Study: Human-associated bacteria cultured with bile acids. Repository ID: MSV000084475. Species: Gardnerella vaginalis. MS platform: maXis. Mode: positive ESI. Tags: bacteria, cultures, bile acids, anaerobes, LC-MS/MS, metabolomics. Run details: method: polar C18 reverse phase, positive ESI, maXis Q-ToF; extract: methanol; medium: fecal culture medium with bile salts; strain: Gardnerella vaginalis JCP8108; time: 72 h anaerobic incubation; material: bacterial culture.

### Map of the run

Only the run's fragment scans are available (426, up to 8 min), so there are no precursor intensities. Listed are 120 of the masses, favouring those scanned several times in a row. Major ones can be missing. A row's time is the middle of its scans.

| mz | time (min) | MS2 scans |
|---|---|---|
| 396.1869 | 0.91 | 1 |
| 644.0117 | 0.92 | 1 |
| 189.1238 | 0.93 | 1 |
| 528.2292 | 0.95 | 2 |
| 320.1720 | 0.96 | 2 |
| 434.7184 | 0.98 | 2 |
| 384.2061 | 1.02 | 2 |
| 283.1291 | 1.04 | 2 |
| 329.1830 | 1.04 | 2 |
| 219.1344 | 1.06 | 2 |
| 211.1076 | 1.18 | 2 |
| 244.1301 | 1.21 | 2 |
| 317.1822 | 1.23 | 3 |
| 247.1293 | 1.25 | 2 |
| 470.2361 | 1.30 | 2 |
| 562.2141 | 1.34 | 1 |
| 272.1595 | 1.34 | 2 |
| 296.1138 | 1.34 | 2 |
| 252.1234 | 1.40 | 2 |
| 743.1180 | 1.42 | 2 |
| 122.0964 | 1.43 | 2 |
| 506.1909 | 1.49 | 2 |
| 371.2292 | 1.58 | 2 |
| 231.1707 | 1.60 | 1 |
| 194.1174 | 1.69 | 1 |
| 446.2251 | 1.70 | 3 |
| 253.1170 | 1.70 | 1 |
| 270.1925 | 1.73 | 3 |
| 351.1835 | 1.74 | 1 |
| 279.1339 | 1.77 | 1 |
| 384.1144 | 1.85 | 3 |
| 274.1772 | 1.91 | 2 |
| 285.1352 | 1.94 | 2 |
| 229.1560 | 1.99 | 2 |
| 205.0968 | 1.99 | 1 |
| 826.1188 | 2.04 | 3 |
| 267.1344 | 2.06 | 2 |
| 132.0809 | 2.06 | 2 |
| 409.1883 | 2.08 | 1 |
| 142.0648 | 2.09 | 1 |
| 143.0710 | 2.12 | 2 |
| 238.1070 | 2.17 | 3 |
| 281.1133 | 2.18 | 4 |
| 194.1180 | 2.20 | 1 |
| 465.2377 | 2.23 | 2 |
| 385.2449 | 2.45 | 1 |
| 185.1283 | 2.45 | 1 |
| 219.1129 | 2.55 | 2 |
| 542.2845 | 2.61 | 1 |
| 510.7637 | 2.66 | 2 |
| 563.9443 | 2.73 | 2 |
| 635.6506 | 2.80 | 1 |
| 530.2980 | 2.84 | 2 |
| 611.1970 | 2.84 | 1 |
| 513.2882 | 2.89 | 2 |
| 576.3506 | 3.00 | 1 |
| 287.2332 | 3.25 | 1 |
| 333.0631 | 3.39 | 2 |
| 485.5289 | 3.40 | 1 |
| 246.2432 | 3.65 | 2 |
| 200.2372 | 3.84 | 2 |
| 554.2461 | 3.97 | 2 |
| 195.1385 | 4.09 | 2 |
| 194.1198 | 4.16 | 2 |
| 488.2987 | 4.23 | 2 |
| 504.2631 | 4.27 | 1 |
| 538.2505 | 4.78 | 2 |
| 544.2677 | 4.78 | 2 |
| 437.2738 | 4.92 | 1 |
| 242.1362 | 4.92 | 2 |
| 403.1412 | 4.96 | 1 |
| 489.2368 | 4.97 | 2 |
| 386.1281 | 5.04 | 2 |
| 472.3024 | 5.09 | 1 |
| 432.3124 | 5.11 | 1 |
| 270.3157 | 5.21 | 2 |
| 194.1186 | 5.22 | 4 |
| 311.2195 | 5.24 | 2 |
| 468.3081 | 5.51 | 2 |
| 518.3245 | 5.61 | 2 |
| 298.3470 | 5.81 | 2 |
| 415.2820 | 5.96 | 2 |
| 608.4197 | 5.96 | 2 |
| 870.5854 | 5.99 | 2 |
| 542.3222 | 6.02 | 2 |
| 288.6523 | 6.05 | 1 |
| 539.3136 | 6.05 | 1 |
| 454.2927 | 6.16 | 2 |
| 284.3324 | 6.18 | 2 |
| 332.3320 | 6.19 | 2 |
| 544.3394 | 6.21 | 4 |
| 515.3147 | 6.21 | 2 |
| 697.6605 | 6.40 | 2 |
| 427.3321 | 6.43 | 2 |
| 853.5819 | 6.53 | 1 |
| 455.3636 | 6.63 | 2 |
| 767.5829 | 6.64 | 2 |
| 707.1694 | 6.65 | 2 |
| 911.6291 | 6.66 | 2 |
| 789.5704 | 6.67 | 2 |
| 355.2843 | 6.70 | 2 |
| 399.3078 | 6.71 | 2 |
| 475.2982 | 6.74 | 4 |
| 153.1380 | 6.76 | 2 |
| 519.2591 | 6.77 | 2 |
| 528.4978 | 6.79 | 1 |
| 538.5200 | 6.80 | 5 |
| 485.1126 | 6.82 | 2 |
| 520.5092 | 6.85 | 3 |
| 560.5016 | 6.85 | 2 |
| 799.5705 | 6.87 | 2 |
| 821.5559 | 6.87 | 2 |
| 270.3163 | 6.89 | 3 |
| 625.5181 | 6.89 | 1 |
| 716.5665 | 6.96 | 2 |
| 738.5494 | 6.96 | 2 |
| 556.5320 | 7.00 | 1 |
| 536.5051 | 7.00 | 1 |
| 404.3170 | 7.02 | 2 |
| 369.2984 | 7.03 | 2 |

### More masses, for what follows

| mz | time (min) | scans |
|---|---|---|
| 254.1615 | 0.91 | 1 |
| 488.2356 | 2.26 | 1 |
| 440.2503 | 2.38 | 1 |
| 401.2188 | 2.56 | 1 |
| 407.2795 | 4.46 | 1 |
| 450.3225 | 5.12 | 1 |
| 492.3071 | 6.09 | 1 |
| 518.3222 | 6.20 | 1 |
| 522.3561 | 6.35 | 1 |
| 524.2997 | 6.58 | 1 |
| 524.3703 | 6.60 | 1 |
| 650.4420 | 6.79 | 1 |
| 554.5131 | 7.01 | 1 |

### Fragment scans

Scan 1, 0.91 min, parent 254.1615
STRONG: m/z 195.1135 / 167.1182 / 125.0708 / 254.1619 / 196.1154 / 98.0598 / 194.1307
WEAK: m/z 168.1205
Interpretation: Tentatively Verpacamide A, NC(N)=NCCCC1NC(=O)C2CCCN2C1=O or a related isomer (C11H19N5O2, [M+H]+). Confidence 0.67.
Fragment ions:
- 254.1619 = precursor
- 195.1135 = C10H15N2O2+
- 167.1182 = C9H15N2O+
- 125.0708 = C6H9N2O+
- 98.0598 = C5H8NO+

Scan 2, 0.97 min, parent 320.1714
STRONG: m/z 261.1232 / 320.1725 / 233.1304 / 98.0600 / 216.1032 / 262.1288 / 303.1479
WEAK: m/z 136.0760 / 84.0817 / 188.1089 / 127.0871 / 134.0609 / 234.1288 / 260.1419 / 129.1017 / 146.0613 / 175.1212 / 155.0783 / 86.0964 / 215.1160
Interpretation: Tentatively N=C(N)NCCCC1NC(=O)C(Cc2ccc(O)cc2)NC1=O or a related isomer (C15H21N5O3, [M+H]+). Confidence 0.64.
Fragment ions:
- 320.1725 = precursor
- 261.1232 = C14H17N2O3+
- 136.0760 = C8H10NO+
- 134.0609 = C8H8NO+
- 129.1017 = C6H13N2O+
- 127.0871 = C6H11N2O+
- 98.0600 = C5H8NO+
- 86.0964 = C5H12N+
- 84.0817 = C5H10N+

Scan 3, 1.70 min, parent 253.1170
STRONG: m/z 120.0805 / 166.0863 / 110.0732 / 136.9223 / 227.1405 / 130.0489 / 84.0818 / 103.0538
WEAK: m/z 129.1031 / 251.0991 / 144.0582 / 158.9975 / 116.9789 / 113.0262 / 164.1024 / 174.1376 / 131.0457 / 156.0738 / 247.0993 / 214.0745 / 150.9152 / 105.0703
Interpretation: Tentatively Ser-phe, NC(CO)C(=O)NC(Cc1ccccc1)C(=O)O or a related isomer (C12H16N2O4, [M+H]+). This scan alone may not settle the call. Confidence 0.51.
Structure candidates for C12H16N2O4 [M+H]+, most likely first:
- Ser-phe, NC(CO)C(=O)NC(Cc1ccccc1)C(=O)O: 12%
- other: 88%
Fragment ions:
- 166.0863 = C9H12NO2+
- 131.0457 = C4H7N2O3+
- 130.0489 = C5H8NO3+
- 129.1031 = C6H13N2O+
- 120.0805 = C8H10N+
- 105.0703 = C8H9+
- 103.0538 = C8H7+

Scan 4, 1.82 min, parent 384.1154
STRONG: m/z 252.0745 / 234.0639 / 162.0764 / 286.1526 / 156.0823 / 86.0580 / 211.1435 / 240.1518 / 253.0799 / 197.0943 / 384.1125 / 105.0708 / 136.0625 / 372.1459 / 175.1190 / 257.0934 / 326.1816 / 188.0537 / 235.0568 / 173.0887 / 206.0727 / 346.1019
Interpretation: Likely S-N6-succinyladenosine, O=C(O)CC(Nc1ncnc2c1ncn2C1OC(CO)C(O)C1O)C(=O)O or a close isomer (C14H17N5O8, [M+H]+). Confidence 0.74.
Structure candidates for C14H17N5O8 [M+H]+, most likely first:
- S-N6-succinyladenosine, O=C(O)CC(Nc1ncnc2c1ncn2C1OC(CO)C(O)C1O)C(=O)O: 49%
- other: 51%
Fragment ions:
- 384.1125 = precursor
- 252.0745 = C11H12N2O5+•
- 235.0568 = C7H11N2O7+
- 234.0639 = C11H10N2O4+•
- 197.0943 = C12H11N3+•
- 188.0537 = C5H8N4O4+•
- 136.0625 = C5H6N5+
- 105.0708 = C8H9+

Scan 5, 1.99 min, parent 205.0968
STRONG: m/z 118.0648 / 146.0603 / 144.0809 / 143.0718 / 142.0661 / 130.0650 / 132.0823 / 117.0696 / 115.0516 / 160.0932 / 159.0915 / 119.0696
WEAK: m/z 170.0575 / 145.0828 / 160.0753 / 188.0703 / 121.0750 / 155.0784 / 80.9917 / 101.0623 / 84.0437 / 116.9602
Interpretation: [M+H]+ of C11H12N2O2; best candidate, uncertain: Tryptophan, NC(Cc1c[nH]c2ccccc12)C(=O)O. Confidence 0.69. Class: Indoles and derivatives.
Structure candidates for C11H12N2O2 [M+H]+, most likely first:
- Tryptophan, NC(Cc1c[nH]c2ccccc12)C(=O)O: 69%
- other: 31%
Fragment ions:
- 188.0703 = C11H10NO2+
- 160.0753 = C10H10NO+
- 159.0915 = C10H11N2+
- 146.0603 = C9H8NO+
- 144.0809 = C10H10N+
- 130.0650 = C9H8N+
- 118.0648 = C8H8N+
- 117.0696 = C9H9+
- 84.0437 = C4H6NO+

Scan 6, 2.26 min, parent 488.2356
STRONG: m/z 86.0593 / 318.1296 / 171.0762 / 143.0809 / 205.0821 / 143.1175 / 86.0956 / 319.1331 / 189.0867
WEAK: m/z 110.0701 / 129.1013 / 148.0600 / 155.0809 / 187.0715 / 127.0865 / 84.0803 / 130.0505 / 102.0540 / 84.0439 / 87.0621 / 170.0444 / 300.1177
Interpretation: Tentatively CC(C)CC(NC(=O)CN)C(=O)N1CC(O)CC1C(=O)NCC(=O)NC(CCC(=O)O)C(=O)O or a related isomer (C20H33N5O9, [M+H]+). Confidence 0.51.
Structure candidates for C20H33N5O9 [M+H]+, most likely first:
- CC(C)CC(NC(=O)CN)C(=O)N1CC(O)CC1C(=O)NCC(=O)NC(CCC(=O)O)C(=O)O: 41%
- CCC(C)C(NC(=O)CN)C(=O)N1CC(O)CC1C(=O)NCC(=O)NC(CCC(=O)O)C(=O)O (in silico): 4%
- other: 55%
Fragment ions:
- 318.1296 = C12H20N3O7+
- 300.1177 = C12H18N3O6+
- 205.0821 = C7H13N2O5+
- 189.0867 = C7H13N2O4+
- 187.0715 = C7H11N2O4+
- 171.0762 = C7H11N2O3+
- 170.0444 = C7H8NO4+
- 155.0809 = C7H11N2O2+
- 148.0600 = C5H10NO4+
- 143.1175 = C7H15N2O+
- 143.0809 = C6H11N2O2+
- 130.0505 = C5H8NO3+
- 129.1013 = C6H13N2O+
- 127.0865 = C6H11N2O+
- 86.0956 = C5H12N+
- 86.0593 = C4H8NO+
- 84.0803 = C5H10N+
- 84.0439 = C4H6NO+

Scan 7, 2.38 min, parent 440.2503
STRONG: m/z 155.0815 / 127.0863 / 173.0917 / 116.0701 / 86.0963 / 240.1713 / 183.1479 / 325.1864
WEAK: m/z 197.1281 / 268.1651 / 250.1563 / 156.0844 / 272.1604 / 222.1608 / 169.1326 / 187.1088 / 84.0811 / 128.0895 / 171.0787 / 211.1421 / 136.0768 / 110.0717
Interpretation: Tentatively CC(C)CC(NC(=O)C1CCCN1C(=O)CN)C(=O)NCC(=O)N1CCCC1C(=O)O or a related isomer (C20H33N5O6, [M+H]+). Confidence 0.51. Class: Polypeptides.
Structure candidates for C20H33N5O6 [M+H]+, most likely first:
- CC(C)CC(NC(=O)C1CCCN1C(=O)CN)C(=O)NCC(=O)N1CCCC1C(=O)O: 39%
- CCC(C)C(NC(=O)C1CCCN1C(=O)CN)C(=O)NCC(=O)N1CCCC1C(=O)O: 15%
- other: 46%
Fragment ions:
- 325.1864 = C15H25N4O4+
- 272.1604 = C12H22N3O4+
- 268.1651 = C13H22N3O3+
- 240.1713 = C12H22N3O2+
- 222.1608 = C12H20N3O+
- 197.1281 = C10H17N2O2+
- 187.1088 = C8H15N2O3+
- 173.0917 = C7H13N2O3+
- 169.1326 = C9H17N2O+
- 155.0815 = C7H11N2O2+
- 127.0863 = C6H11N2O+
- 116.0701 = C5H10NO2+
- 110.0717 = C5H8N3+
- 86.0963 = C5H12N+
- 84.0811 = C5H10N+

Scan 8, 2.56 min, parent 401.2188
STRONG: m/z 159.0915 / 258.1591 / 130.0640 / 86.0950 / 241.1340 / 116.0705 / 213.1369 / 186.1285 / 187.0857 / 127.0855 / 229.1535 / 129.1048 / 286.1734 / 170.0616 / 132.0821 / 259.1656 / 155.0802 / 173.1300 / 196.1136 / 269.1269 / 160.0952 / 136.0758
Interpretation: Likely CC(C)C(NC(=O)C(N)Cc1c[nH]c2ccccc12)C(=O)N1CCCC1C(=O)O or a close isomer (C21H28N4O4, [M+H]+). Confidence 0.71.
Fragment ions:
- 269.1269 = C16H17N2O2+
- 259.1656 = C12H23N2O4+
- 258.1591 = C15H20N3O+
- 241.1340 = C15H17N2O+
- 229.1535 = C11H21N2O3+
- 187.0857 = C11H11N2O+
- 186.1285 = C13H16N+
- 159.0915 = C10H11N2+
- 136.0758 = C8H10NO+
- 116.0705 = C5H10NO2+

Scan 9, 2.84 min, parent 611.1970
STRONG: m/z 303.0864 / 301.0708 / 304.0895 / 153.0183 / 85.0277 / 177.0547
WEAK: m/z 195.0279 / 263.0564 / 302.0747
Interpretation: Tentatively Hesperidin, COc1ccc(C2CC(=O)c3c(O)cc(OC4OC(COC5OC(C)C(O)C(O)C5O)C(O)C(O)C4O)cc3O2)cc1O or a related isomer (C28H34O15, [M+H]+). Confidence 0.52. Class: Flavonoids.
Fragment ions:
- 303.0864 = C16H15O6+
- 301.0708 = C16H13O6+
- 263.0564 = C13H11O6+
- 195.0279 = C9H7O5+
- 177.0547 = C10H9O3+
- 153.0183 = C7H5O4+
- 85.0277 = C4H5O2+

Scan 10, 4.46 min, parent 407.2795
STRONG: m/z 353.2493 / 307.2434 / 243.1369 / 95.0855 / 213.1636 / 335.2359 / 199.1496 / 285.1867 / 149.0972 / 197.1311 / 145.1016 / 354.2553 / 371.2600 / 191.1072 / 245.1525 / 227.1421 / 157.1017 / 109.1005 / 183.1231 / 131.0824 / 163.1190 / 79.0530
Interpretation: Tentatively 3-alpha-7-beta-12-keto, CC(CCC(=O)O)C1CCC2C3C(O)CC4CC(O)CCC4(C)C3CC(=O)C12C or a related isomer (C24H38O5, [M+H]+). Confidence 0.56. Class: Steroids and steroid derivatives.
Structure candidates for C24H38O5 [M+H]+, most likely first:
- 3-alpha-7-beta-12-keto, CC(CCC(=O)O)C1CCC2C3C(O)CC4CC(O)CCC4(C)C3CC(=O)C12C: 36%
- CC(CCC(=O)O)C1CCC2C3C(=CC(O)C12C)C1(C)CCC(O)CC1CC3O: 6%
- 7-Ketodeoxycholic acid, CC(CCC(=O)O)C1CCC2C3C(=O)CC4CC(O)CCC4(C)C3CC(O)C12C: 4%
- other: 54%
Fragment ions:
- 371.2600 = C24H35O3+
- 353.2493 = C24H33O2+
- 335.2359 = C24H31O+
- 307.2434 = C23H31+
- 245.1525 = C16H21O2+
- 213.1636 = C16H21+
- 191.1072 = C12H15O2+
- 157.1017 = C12H13+
- 145.1016 = C11H13+
- 109.1005 = C8H13+
- 95.0855 = C7H11+

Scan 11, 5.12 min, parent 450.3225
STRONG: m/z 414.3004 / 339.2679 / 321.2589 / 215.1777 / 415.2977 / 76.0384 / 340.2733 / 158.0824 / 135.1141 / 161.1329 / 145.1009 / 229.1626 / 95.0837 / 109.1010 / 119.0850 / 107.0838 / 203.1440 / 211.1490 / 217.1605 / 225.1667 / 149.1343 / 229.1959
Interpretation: [M+H]+ of C26H43NO5, probably Glycoursodeoxycholic acid, CC(CCC(=O)NCC(=O)O)C1CCC2C3C(O)CC4CC(O)CCC4(C)C3CCC12C. Confidence 0.80.
Structure candidates for C26H43NO5 [M+H]+, most likely first:
- Glycoursodeoxycholic acid, CC(CCC(=O)NCC(=O)O)C1CCC2C3C(O)CC4CC(O)CCC4(C)C3CCC12C: 80%
- glycodeoxycholic acid, CC(CCC(=O)NCC(=O)O)C1CCC2C3CCC4CC(O)CCC4(C)C3CC(O)C12C: 3%
- other: 17%
Fragment ions:
- 414.3004 = C26H40NO3+
- 339.2679 = C24H35O+
- 321.2589 = C24H33+
- 229.1959 = C17H25+
- 211.1490 = C16H19+
- 203.1440 = C14H19O+
- 161.1329 = C12H17+
- 145.1009 = C11H13+
- 119.0850 = C9H11+
- 109.1010 = C8H13+
- 76.0384 = C2H6NO2+

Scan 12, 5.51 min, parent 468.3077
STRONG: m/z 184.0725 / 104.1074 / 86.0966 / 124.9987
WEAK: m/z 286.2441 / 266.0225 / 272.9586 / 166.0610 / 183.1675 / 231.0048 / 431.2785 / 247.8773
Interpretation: Level 3: LPC 14:0 | C22H46NO7P | [M+H]+. Branching and the place of the chain on the backbone are not determined.
Fragment ions:
- 184.0725 = C5H15NO4P+
- 104.1074 = C5H14NO+
- 86.0966 = C5H12N+

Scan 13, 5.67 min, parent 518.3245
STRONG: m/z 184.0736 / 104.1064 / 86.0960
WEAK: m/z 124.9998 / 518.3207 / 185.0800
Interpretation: lysophosphatidylcholine; LPC 18:3; C26H48NO7P; [M+H]+.
Fragment ions:
- 518.3207 = precursor
- 185.0800 = C9H13O4+
- 184.0736 = C5H15NO4P+
- 124.9998 = C2H6O4P+
- 104.1064 = C5H14NO+
- 86.0960 = C5H12N+

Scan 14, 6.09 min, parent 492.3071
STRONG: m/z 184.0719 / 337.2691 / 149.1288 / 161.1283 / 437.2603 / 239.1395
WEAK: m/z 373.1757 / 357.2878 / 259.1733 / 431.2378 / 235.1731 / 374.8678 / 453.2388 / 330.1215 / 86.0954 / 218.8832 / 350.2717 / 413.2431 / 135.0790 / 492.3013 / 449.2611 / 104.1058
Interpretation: [M+H]+ of LPC 16:2, C24H46NO7P (rule-based lipid annotation).
Fragment ions:
- 413.2431 = C22H38O5P+
- 239.1395 = C10H24O4P+

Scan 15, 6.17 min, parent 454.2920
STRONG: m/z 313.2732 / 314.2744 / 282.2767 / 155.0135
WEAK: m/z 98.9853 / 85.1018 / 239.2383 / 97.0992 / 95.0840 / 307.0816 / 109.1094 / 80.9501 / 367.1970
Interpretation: lysophosphatidylethanolamine; LPE 16:0; C21H44NO7P; [M+H]+.
Fragment ions:
- 313.2732 = C19H37O3+
- 239.2383 = C16H31O+
- 85.1018 = C6H13+

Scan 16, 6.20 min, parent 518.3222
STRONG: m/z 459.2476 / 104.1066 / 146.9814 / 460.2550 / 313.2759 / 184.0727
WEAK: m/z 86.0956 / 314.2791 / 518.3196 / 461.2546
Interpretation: [M+Na]+ of C24H50NO7P. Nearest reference: LPC 16:0; the fit is partial. The spectrum gives chain length, not branching or attachment site.
Fragment ions:
- 518.3196 = precursor
- 459.2476 = C21H41NaO7P+
- 313.2759 = C22H35N+•
- 146.9814 = C2H5NaO4P+
- 104.1066 = C5H14NO+
- 86.0956 = C5H12N+

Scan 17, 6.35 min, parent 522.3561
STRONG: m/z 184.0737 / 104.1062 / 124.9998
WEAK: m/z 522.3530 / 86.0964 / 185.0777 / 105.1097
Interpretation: Lipid: LPC 18:1 (C26H52NO7P, [M+H]+).
Fragment ions:
- 522.3530 = precursor
- 184.0737 = C5H15NO4P+
- 124.9998 = C2H6O4P+
- 104.1062 = C5H14NO+
- 86.0964 = C5H12N+

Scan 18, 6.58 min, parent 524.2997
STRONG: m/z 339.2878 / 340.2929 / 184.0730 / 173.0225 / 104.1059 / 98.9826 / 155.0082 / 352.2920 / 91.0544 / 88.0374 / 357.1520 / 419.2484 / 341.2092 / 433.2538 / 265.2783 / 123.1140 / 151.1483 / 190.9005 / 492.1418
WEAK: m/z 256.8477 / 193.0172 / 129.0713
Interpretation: Probably LPS 18:1, C24H46NO9P, as [M+H]+. Confidence 0.74.
Fragment ions:
- 433.2538 = C18H42O9P+
- 339.2878 = C21H39O3+
- 184.0730 = C5H15NO4P+
- 151.1483 = C11H19+
- 91.0544 = C7H7+

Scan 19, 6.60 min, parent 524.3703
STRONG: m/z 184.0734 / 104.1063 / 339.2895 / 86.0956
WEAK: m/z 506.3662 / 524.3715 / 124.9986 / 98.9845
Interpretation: [M+H]+ of LPC 18:0, C26H54NO7P (rule-based lipid annotation).
Fragment ions:
- 524.3715 = precursor
- 339.2895 = C21H39O3+
- 184.0734 = C5H15NO4P+
- 104.1063 = C5H14NO+
- 98.9845 = H4O4P+
- 86.0956 = C5H12N+

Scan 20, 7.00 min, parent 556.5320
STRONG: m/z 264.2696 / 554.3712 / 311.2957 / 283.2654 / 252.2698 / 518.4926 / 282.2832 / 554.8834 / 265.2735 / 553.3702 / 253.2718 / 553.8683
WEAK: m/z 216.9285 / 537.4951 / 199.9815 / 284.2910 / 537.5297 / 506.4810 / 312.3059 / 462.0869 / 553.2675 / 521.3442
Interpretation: A weak lead: Cer 34:0;O3, C34H69NO4, [M+H]+.

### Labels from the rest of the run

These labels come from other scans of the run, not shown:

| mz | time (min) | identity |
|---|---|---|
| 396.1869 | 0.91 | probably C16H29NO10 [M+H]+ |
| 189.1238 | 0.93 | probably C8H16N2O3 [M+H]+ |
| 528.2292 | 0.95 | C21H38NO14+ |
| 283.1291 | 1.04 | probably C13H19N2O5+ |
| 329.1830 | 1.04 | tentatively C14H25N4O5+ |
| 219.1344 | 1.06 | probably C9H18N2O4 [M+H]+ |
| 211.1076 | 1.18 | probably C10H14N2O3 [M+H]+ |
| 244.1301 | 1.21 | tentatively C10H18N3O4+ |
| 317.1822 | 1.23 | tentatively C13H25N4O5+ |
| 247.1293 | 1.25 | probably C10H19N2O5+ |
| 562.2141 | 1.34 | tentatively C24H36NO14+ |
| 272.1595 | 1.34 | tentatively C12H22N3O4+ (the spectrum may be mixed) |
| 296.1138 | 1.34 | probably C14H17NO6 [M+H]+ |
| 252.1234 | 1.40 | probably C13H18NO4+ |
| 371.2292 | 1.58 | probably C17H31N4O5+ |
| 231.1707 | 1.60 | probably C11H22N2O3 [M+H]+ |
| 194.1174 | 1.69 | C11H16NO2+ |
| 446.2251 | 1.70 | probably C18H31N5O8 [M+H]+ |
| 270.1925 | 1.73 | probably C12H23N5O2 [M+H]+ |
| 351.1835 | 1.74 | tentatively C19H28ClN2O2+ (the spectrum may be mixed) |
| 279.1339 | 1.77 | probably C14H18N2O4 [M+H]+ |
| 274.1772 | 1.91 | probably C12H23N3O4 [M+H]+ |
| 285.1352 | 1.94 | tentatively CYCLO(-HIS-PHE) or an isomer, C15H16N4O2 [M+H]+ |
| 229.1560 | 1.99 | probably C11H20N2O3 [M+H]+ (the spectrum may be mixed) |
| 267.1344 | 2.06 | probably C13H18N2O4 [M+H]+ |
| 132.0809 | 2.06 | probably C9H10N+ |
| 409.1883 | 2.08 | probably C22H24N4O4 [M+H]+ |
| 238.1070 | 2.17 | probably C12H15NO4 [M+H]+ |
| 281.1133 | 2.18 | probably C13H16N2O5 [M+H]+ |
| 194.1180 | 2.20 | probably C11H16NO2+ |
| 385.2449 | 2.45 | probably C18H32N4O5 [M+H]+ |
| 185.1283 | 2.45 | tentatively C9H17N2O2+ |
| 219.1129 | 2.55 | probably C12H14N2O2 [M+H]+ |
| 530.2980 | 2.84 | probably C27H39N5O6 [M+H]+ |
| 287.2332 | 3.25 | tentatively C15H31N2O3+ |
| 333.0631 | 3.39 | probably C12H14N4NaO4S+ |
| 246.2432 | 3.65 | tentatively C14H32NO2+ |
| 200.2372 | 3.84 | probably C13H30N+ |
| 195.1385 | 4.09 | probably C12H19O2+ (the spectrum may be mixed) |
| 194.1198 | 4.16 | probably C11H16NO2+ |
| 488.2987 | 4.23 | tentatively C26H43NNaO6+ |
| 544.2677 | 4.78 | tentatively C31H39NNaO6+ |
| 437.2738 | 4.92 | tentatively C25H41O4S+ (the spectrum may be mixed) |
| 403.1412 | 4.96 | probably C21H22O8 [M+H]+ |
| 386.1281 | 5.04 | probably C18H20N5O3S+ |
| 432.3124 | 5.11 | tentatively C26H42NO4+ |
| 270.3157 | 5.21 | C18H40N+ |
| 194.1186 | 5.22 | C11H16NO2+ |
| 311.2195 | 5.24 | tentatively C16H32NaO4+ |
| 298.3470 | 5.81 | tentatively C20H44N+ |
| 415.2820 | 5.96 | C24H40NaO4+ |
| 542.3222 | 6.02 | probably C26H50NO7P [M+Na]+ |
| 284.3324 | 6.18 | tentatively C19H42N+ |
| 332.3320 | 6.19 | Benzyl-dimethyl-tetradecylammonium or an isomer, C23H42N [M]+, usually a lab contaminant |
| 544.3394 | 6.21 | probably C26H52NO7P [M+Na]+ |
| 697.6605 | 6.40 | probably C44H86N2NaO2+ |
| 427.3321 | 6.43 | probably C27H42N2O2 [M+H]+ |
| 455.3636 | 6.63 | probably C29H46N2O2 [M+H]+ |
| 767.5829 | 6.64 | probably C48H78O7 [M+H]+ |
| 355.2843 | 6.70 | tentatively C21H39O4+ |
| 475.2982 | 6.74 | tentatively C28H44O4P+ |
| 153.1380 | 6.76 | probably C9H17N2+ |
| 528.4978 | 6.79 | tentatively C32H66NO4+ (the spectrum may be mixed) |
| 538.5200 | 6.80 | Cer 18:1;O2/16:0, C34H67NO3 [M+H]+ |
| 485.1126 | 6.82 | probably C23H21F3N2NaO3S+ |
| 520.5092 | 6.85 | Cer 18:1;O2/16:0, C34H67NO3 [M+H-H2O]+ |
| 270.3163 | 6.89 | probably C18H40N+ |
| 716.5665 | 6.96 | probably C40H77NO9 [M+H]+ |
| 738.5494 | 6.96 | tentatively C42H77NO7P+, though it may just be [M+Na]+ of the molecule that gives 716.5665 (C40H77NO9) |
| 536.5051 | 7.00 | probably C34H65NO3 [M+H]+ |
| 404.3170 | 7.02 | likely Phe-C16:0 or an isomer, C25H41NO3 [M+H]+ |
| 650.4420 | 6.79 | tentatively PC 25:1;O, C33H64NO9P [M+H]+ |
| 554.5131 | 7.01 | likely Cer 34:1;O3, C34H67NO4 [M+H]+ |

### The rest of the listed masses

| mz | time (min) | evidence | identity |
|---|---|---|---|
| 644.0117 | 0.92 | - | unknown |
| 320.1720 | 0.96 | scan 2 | tentatively N=C(N)NCCCC1NC(=O)C(Cc2ccc(O)cc2)NC1=O or an isomer, C15H21N5O3 [M+H]+ |
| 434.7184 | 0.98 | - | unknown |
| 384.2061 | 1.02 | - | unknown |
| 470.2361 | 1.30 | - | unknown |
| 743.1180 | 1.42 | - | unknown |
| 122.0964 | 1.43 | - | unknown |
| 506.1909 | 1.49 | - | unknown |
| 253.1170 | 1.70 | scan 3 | tentatively Ser-phe or an isomer, C12H16N2O4 [M+H]+ |
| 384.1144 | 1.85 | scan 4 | likely S-N6-succinyladenosine or an isomer, C14H17N5O8 [M+H]+ |
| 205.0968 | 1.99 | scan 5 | tentatively Tryptophan, C11H12N2O2 [M+H]+ |
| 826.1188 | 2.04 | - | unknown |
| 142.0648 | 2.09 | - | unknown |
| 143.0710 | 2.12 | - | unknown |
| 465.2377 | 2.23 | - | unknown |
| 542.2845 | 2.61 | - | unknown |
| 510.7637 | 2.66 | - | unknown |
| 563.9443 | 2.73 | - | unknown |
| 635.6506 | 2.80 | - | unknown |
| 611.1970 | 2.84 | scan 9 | tentatively Hesperidin or an isomer, C28H34O15 [M+H]+ |
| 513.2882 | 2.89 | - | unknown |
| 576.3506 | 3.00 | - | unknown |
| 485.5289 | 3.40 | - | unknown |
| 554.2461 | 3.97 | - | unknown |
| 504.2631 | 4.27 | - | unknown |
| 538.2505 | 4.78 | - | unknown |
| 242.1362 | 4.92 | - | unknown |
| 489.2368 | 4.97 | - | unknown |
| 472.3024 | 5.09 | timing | probably [M+Na]+ of the molecule that gives 450.3225 (likely Glycoursodeoxycholic acid) |
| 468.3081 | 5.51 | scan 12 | LPC 14:0, C22H46NO7P [M+H]+ |
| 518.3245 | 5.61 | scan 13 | LPC 18:3, C26H48NO7P [M+H]+ |
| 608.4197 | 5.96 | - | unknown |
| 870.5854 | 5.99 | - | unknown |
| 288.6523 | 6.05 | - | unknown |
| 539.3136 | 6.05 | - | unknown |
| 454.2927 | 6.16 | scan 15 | LPE 16:0, C21H44NO7P [M+H]+ |
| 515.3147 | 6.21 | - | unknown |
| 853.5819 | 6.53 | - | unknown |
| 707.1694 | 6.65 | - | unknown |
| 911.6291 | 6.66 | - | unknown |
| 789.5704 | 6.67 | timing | probably [M+Na]+ of the molecule that gives 767.5829 (C48H78O7) |
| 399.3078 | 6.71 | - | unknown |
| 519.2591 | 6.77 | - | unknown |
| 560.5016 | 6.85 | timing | probably [M+Na]+ of the molecule that gives 538.5200 (Cer 18:1;O2/16:0) |
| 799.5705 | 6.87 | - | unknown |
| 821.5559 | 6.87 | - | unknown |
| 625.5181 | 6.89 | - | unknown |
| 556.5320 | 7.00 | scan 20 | tentatively Cer 34:0;O3, C34H69NO4 [M+H]+ |
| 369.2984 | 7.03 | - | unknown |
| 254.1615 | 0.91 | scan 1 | tentatively Verpacamide A or an isomer, C11H19N5O2 [M+H]+ |
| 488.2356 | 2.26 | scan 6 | tentatively CC(C)CC(NC(=O)CN)C(=O)N1CC(O)CC1C(=O)NCC(=O)NC(CCC(=O)O)C(=O)O or an isomer, C20H33N5O9 [M+H]+ |
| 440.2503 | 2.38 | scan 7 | tentatively CC(C)CC(NC(=O)C1CCCN1C(=O)CN)C(=O)NCC(=O)N1CCCC1C(=O)O or an isomer, C20H33N5O6 [M+H]+ |
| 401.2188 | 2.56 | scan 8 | likely CC(C)C(NC(=O)C(N)Cc1c[nH]c2ccccc12)C(=O)N1CCCC1C(=O)O or an isomer, C21H28N4O4 [M+H]+ |
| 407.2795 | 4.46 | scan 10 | tentatively 3-alpha-7-beta-12-keto or an isomer, C24H38O5 [M+H]+ |
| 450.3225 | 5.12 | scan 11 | likely Glycoursodeoxycholic acid, C26H43NO5 [M+H]+ |
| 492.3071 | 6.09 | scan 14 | LPC 16:2, C24H46NO7P [M+H]+ |
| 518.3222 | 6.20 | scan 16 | tentatively LPC 16:0 or an isomer, C24H50NO7P [M+Na]+ |
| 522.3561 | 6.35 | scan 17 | LPC 18:1, C26H52NO7P [M+H]+ |
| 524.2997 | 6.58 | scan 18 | likely LPS 18:1, C24H46NO9P [M+H]+ |
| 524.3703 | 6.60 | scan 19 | LPC 18:0, C26H54NO7P [M+H]+ |

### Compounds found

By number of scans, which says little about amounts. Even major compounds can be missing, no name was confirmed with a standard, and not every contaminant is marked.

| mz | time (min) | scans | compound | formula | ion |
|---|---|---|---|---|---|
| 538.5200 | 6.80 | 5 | Cer 18:1;O2/16:0 | C34H67NO3 | [M+H]+ |
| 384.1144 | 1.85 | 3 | likely S-N6-succinyladenosine or an isomer | C14H17N5O8 | [M+H]+ |
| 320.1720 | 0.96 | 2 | tentatively N=C(N)NCCCC1NC(=O)C(Cc2ccc(O)cc2)NC1=O or an isomer | C15H21N5O3 | [M+H]+ |
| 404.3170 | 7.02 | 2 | likely Phe-C16:0 or an isomer | C25H41NO3 | [M+H]+ |
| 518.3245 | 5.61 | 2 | LPC 18:3 | C26H48NO7P | [M+H]+ |
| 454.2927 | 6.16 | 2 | LPE 16:0 | C21H44NO7P | [M+H]+ |
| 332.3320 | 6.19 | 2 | Benzyl-dimethyl-tetradecylammonium or an isomer, usually a lab contaminant | C23H42N | [M]+ |
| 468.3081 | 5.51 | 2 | LPC 14:0 | C22H46NO7P | [M+H]+ |
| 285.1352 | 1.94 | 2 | tentatively CYCLO(-HIS-PHE) or an isomer | C15H16N4O2 | [M+H]+ |
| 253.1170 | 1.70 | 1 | tentatively Ser-phe or an isomer | C12H16N2O4 | [M+H]+ |
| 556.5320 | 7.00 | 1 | tentatively Cer 34:0;O3 | C34H69NO4 | [M+H]+ |
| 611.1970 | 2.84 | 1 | tentatively Hesperidin or an isomer | C28H34O15 | [M+H]+ |
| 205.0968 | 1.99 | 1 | tentatively Tryptophan | C11H12N2O2 | [M+H]+ |
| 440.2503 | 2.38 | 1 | tentatively CC(C)CC(NC(=O)C1CCCN1C(=O)CN)C(=O)NCC(=O)N1CCCC1C(=O)O or an isomer | C20H33N5O6 | [M+H]+ |
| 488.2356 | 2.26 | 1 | tentatively CC(C)CC(NC(=O)CN)C(=O)N1CC(O)CC1C(=O)NCC(=O)NC(CCC(=O)O)C(=O)O or an isomer | C20H33N5O9 | [M+H]+ |
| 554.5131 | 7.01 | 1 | likely Cer 34:1;O3 | C34H67NO4 | [M+H]+ |
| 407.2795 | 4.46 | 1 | tentatively 3-alpha-7-beta-12-keto or an isomer | C24H38O5 | [M+H]+ |
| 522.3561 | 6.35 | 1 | LPC 18:1 | C26H52NO7P | [M+H]+ |
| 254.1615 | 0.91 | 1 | tentatively Verpacamide A or an isomer | C11H19N5O2 | [M+H]+ |
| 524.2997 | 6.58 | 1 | likely LPS 18:1 | C24H46NO9P | [M+H]+ |
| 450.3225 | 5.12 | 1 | likely Glycoursodeoxycholic acid | C26H43NO5 | [M+H]+ |
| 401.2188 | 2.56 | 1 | likely CC(C)C(NC(=O)C(N)Cc1c[nH]c2ccccc12)C(=O)N1CCCC1C(=O)O or an isomer | C21H28N4O4 | [M+H]+ |
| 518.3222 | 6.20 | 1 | tentatively LPC 16:0 or an isomer | C24H50NO7P | [M+Na]+ |
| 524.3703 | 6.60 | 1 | LPC 18:0 | C26H54NO7P | [M+H]+ |
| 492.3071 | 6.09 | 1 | LPC 16:2 | C24H46NO7P | [M+H]+ |
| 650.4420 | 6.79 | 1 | tentatively PC 25:1;O | C33H64NO9P | [M+H]+ |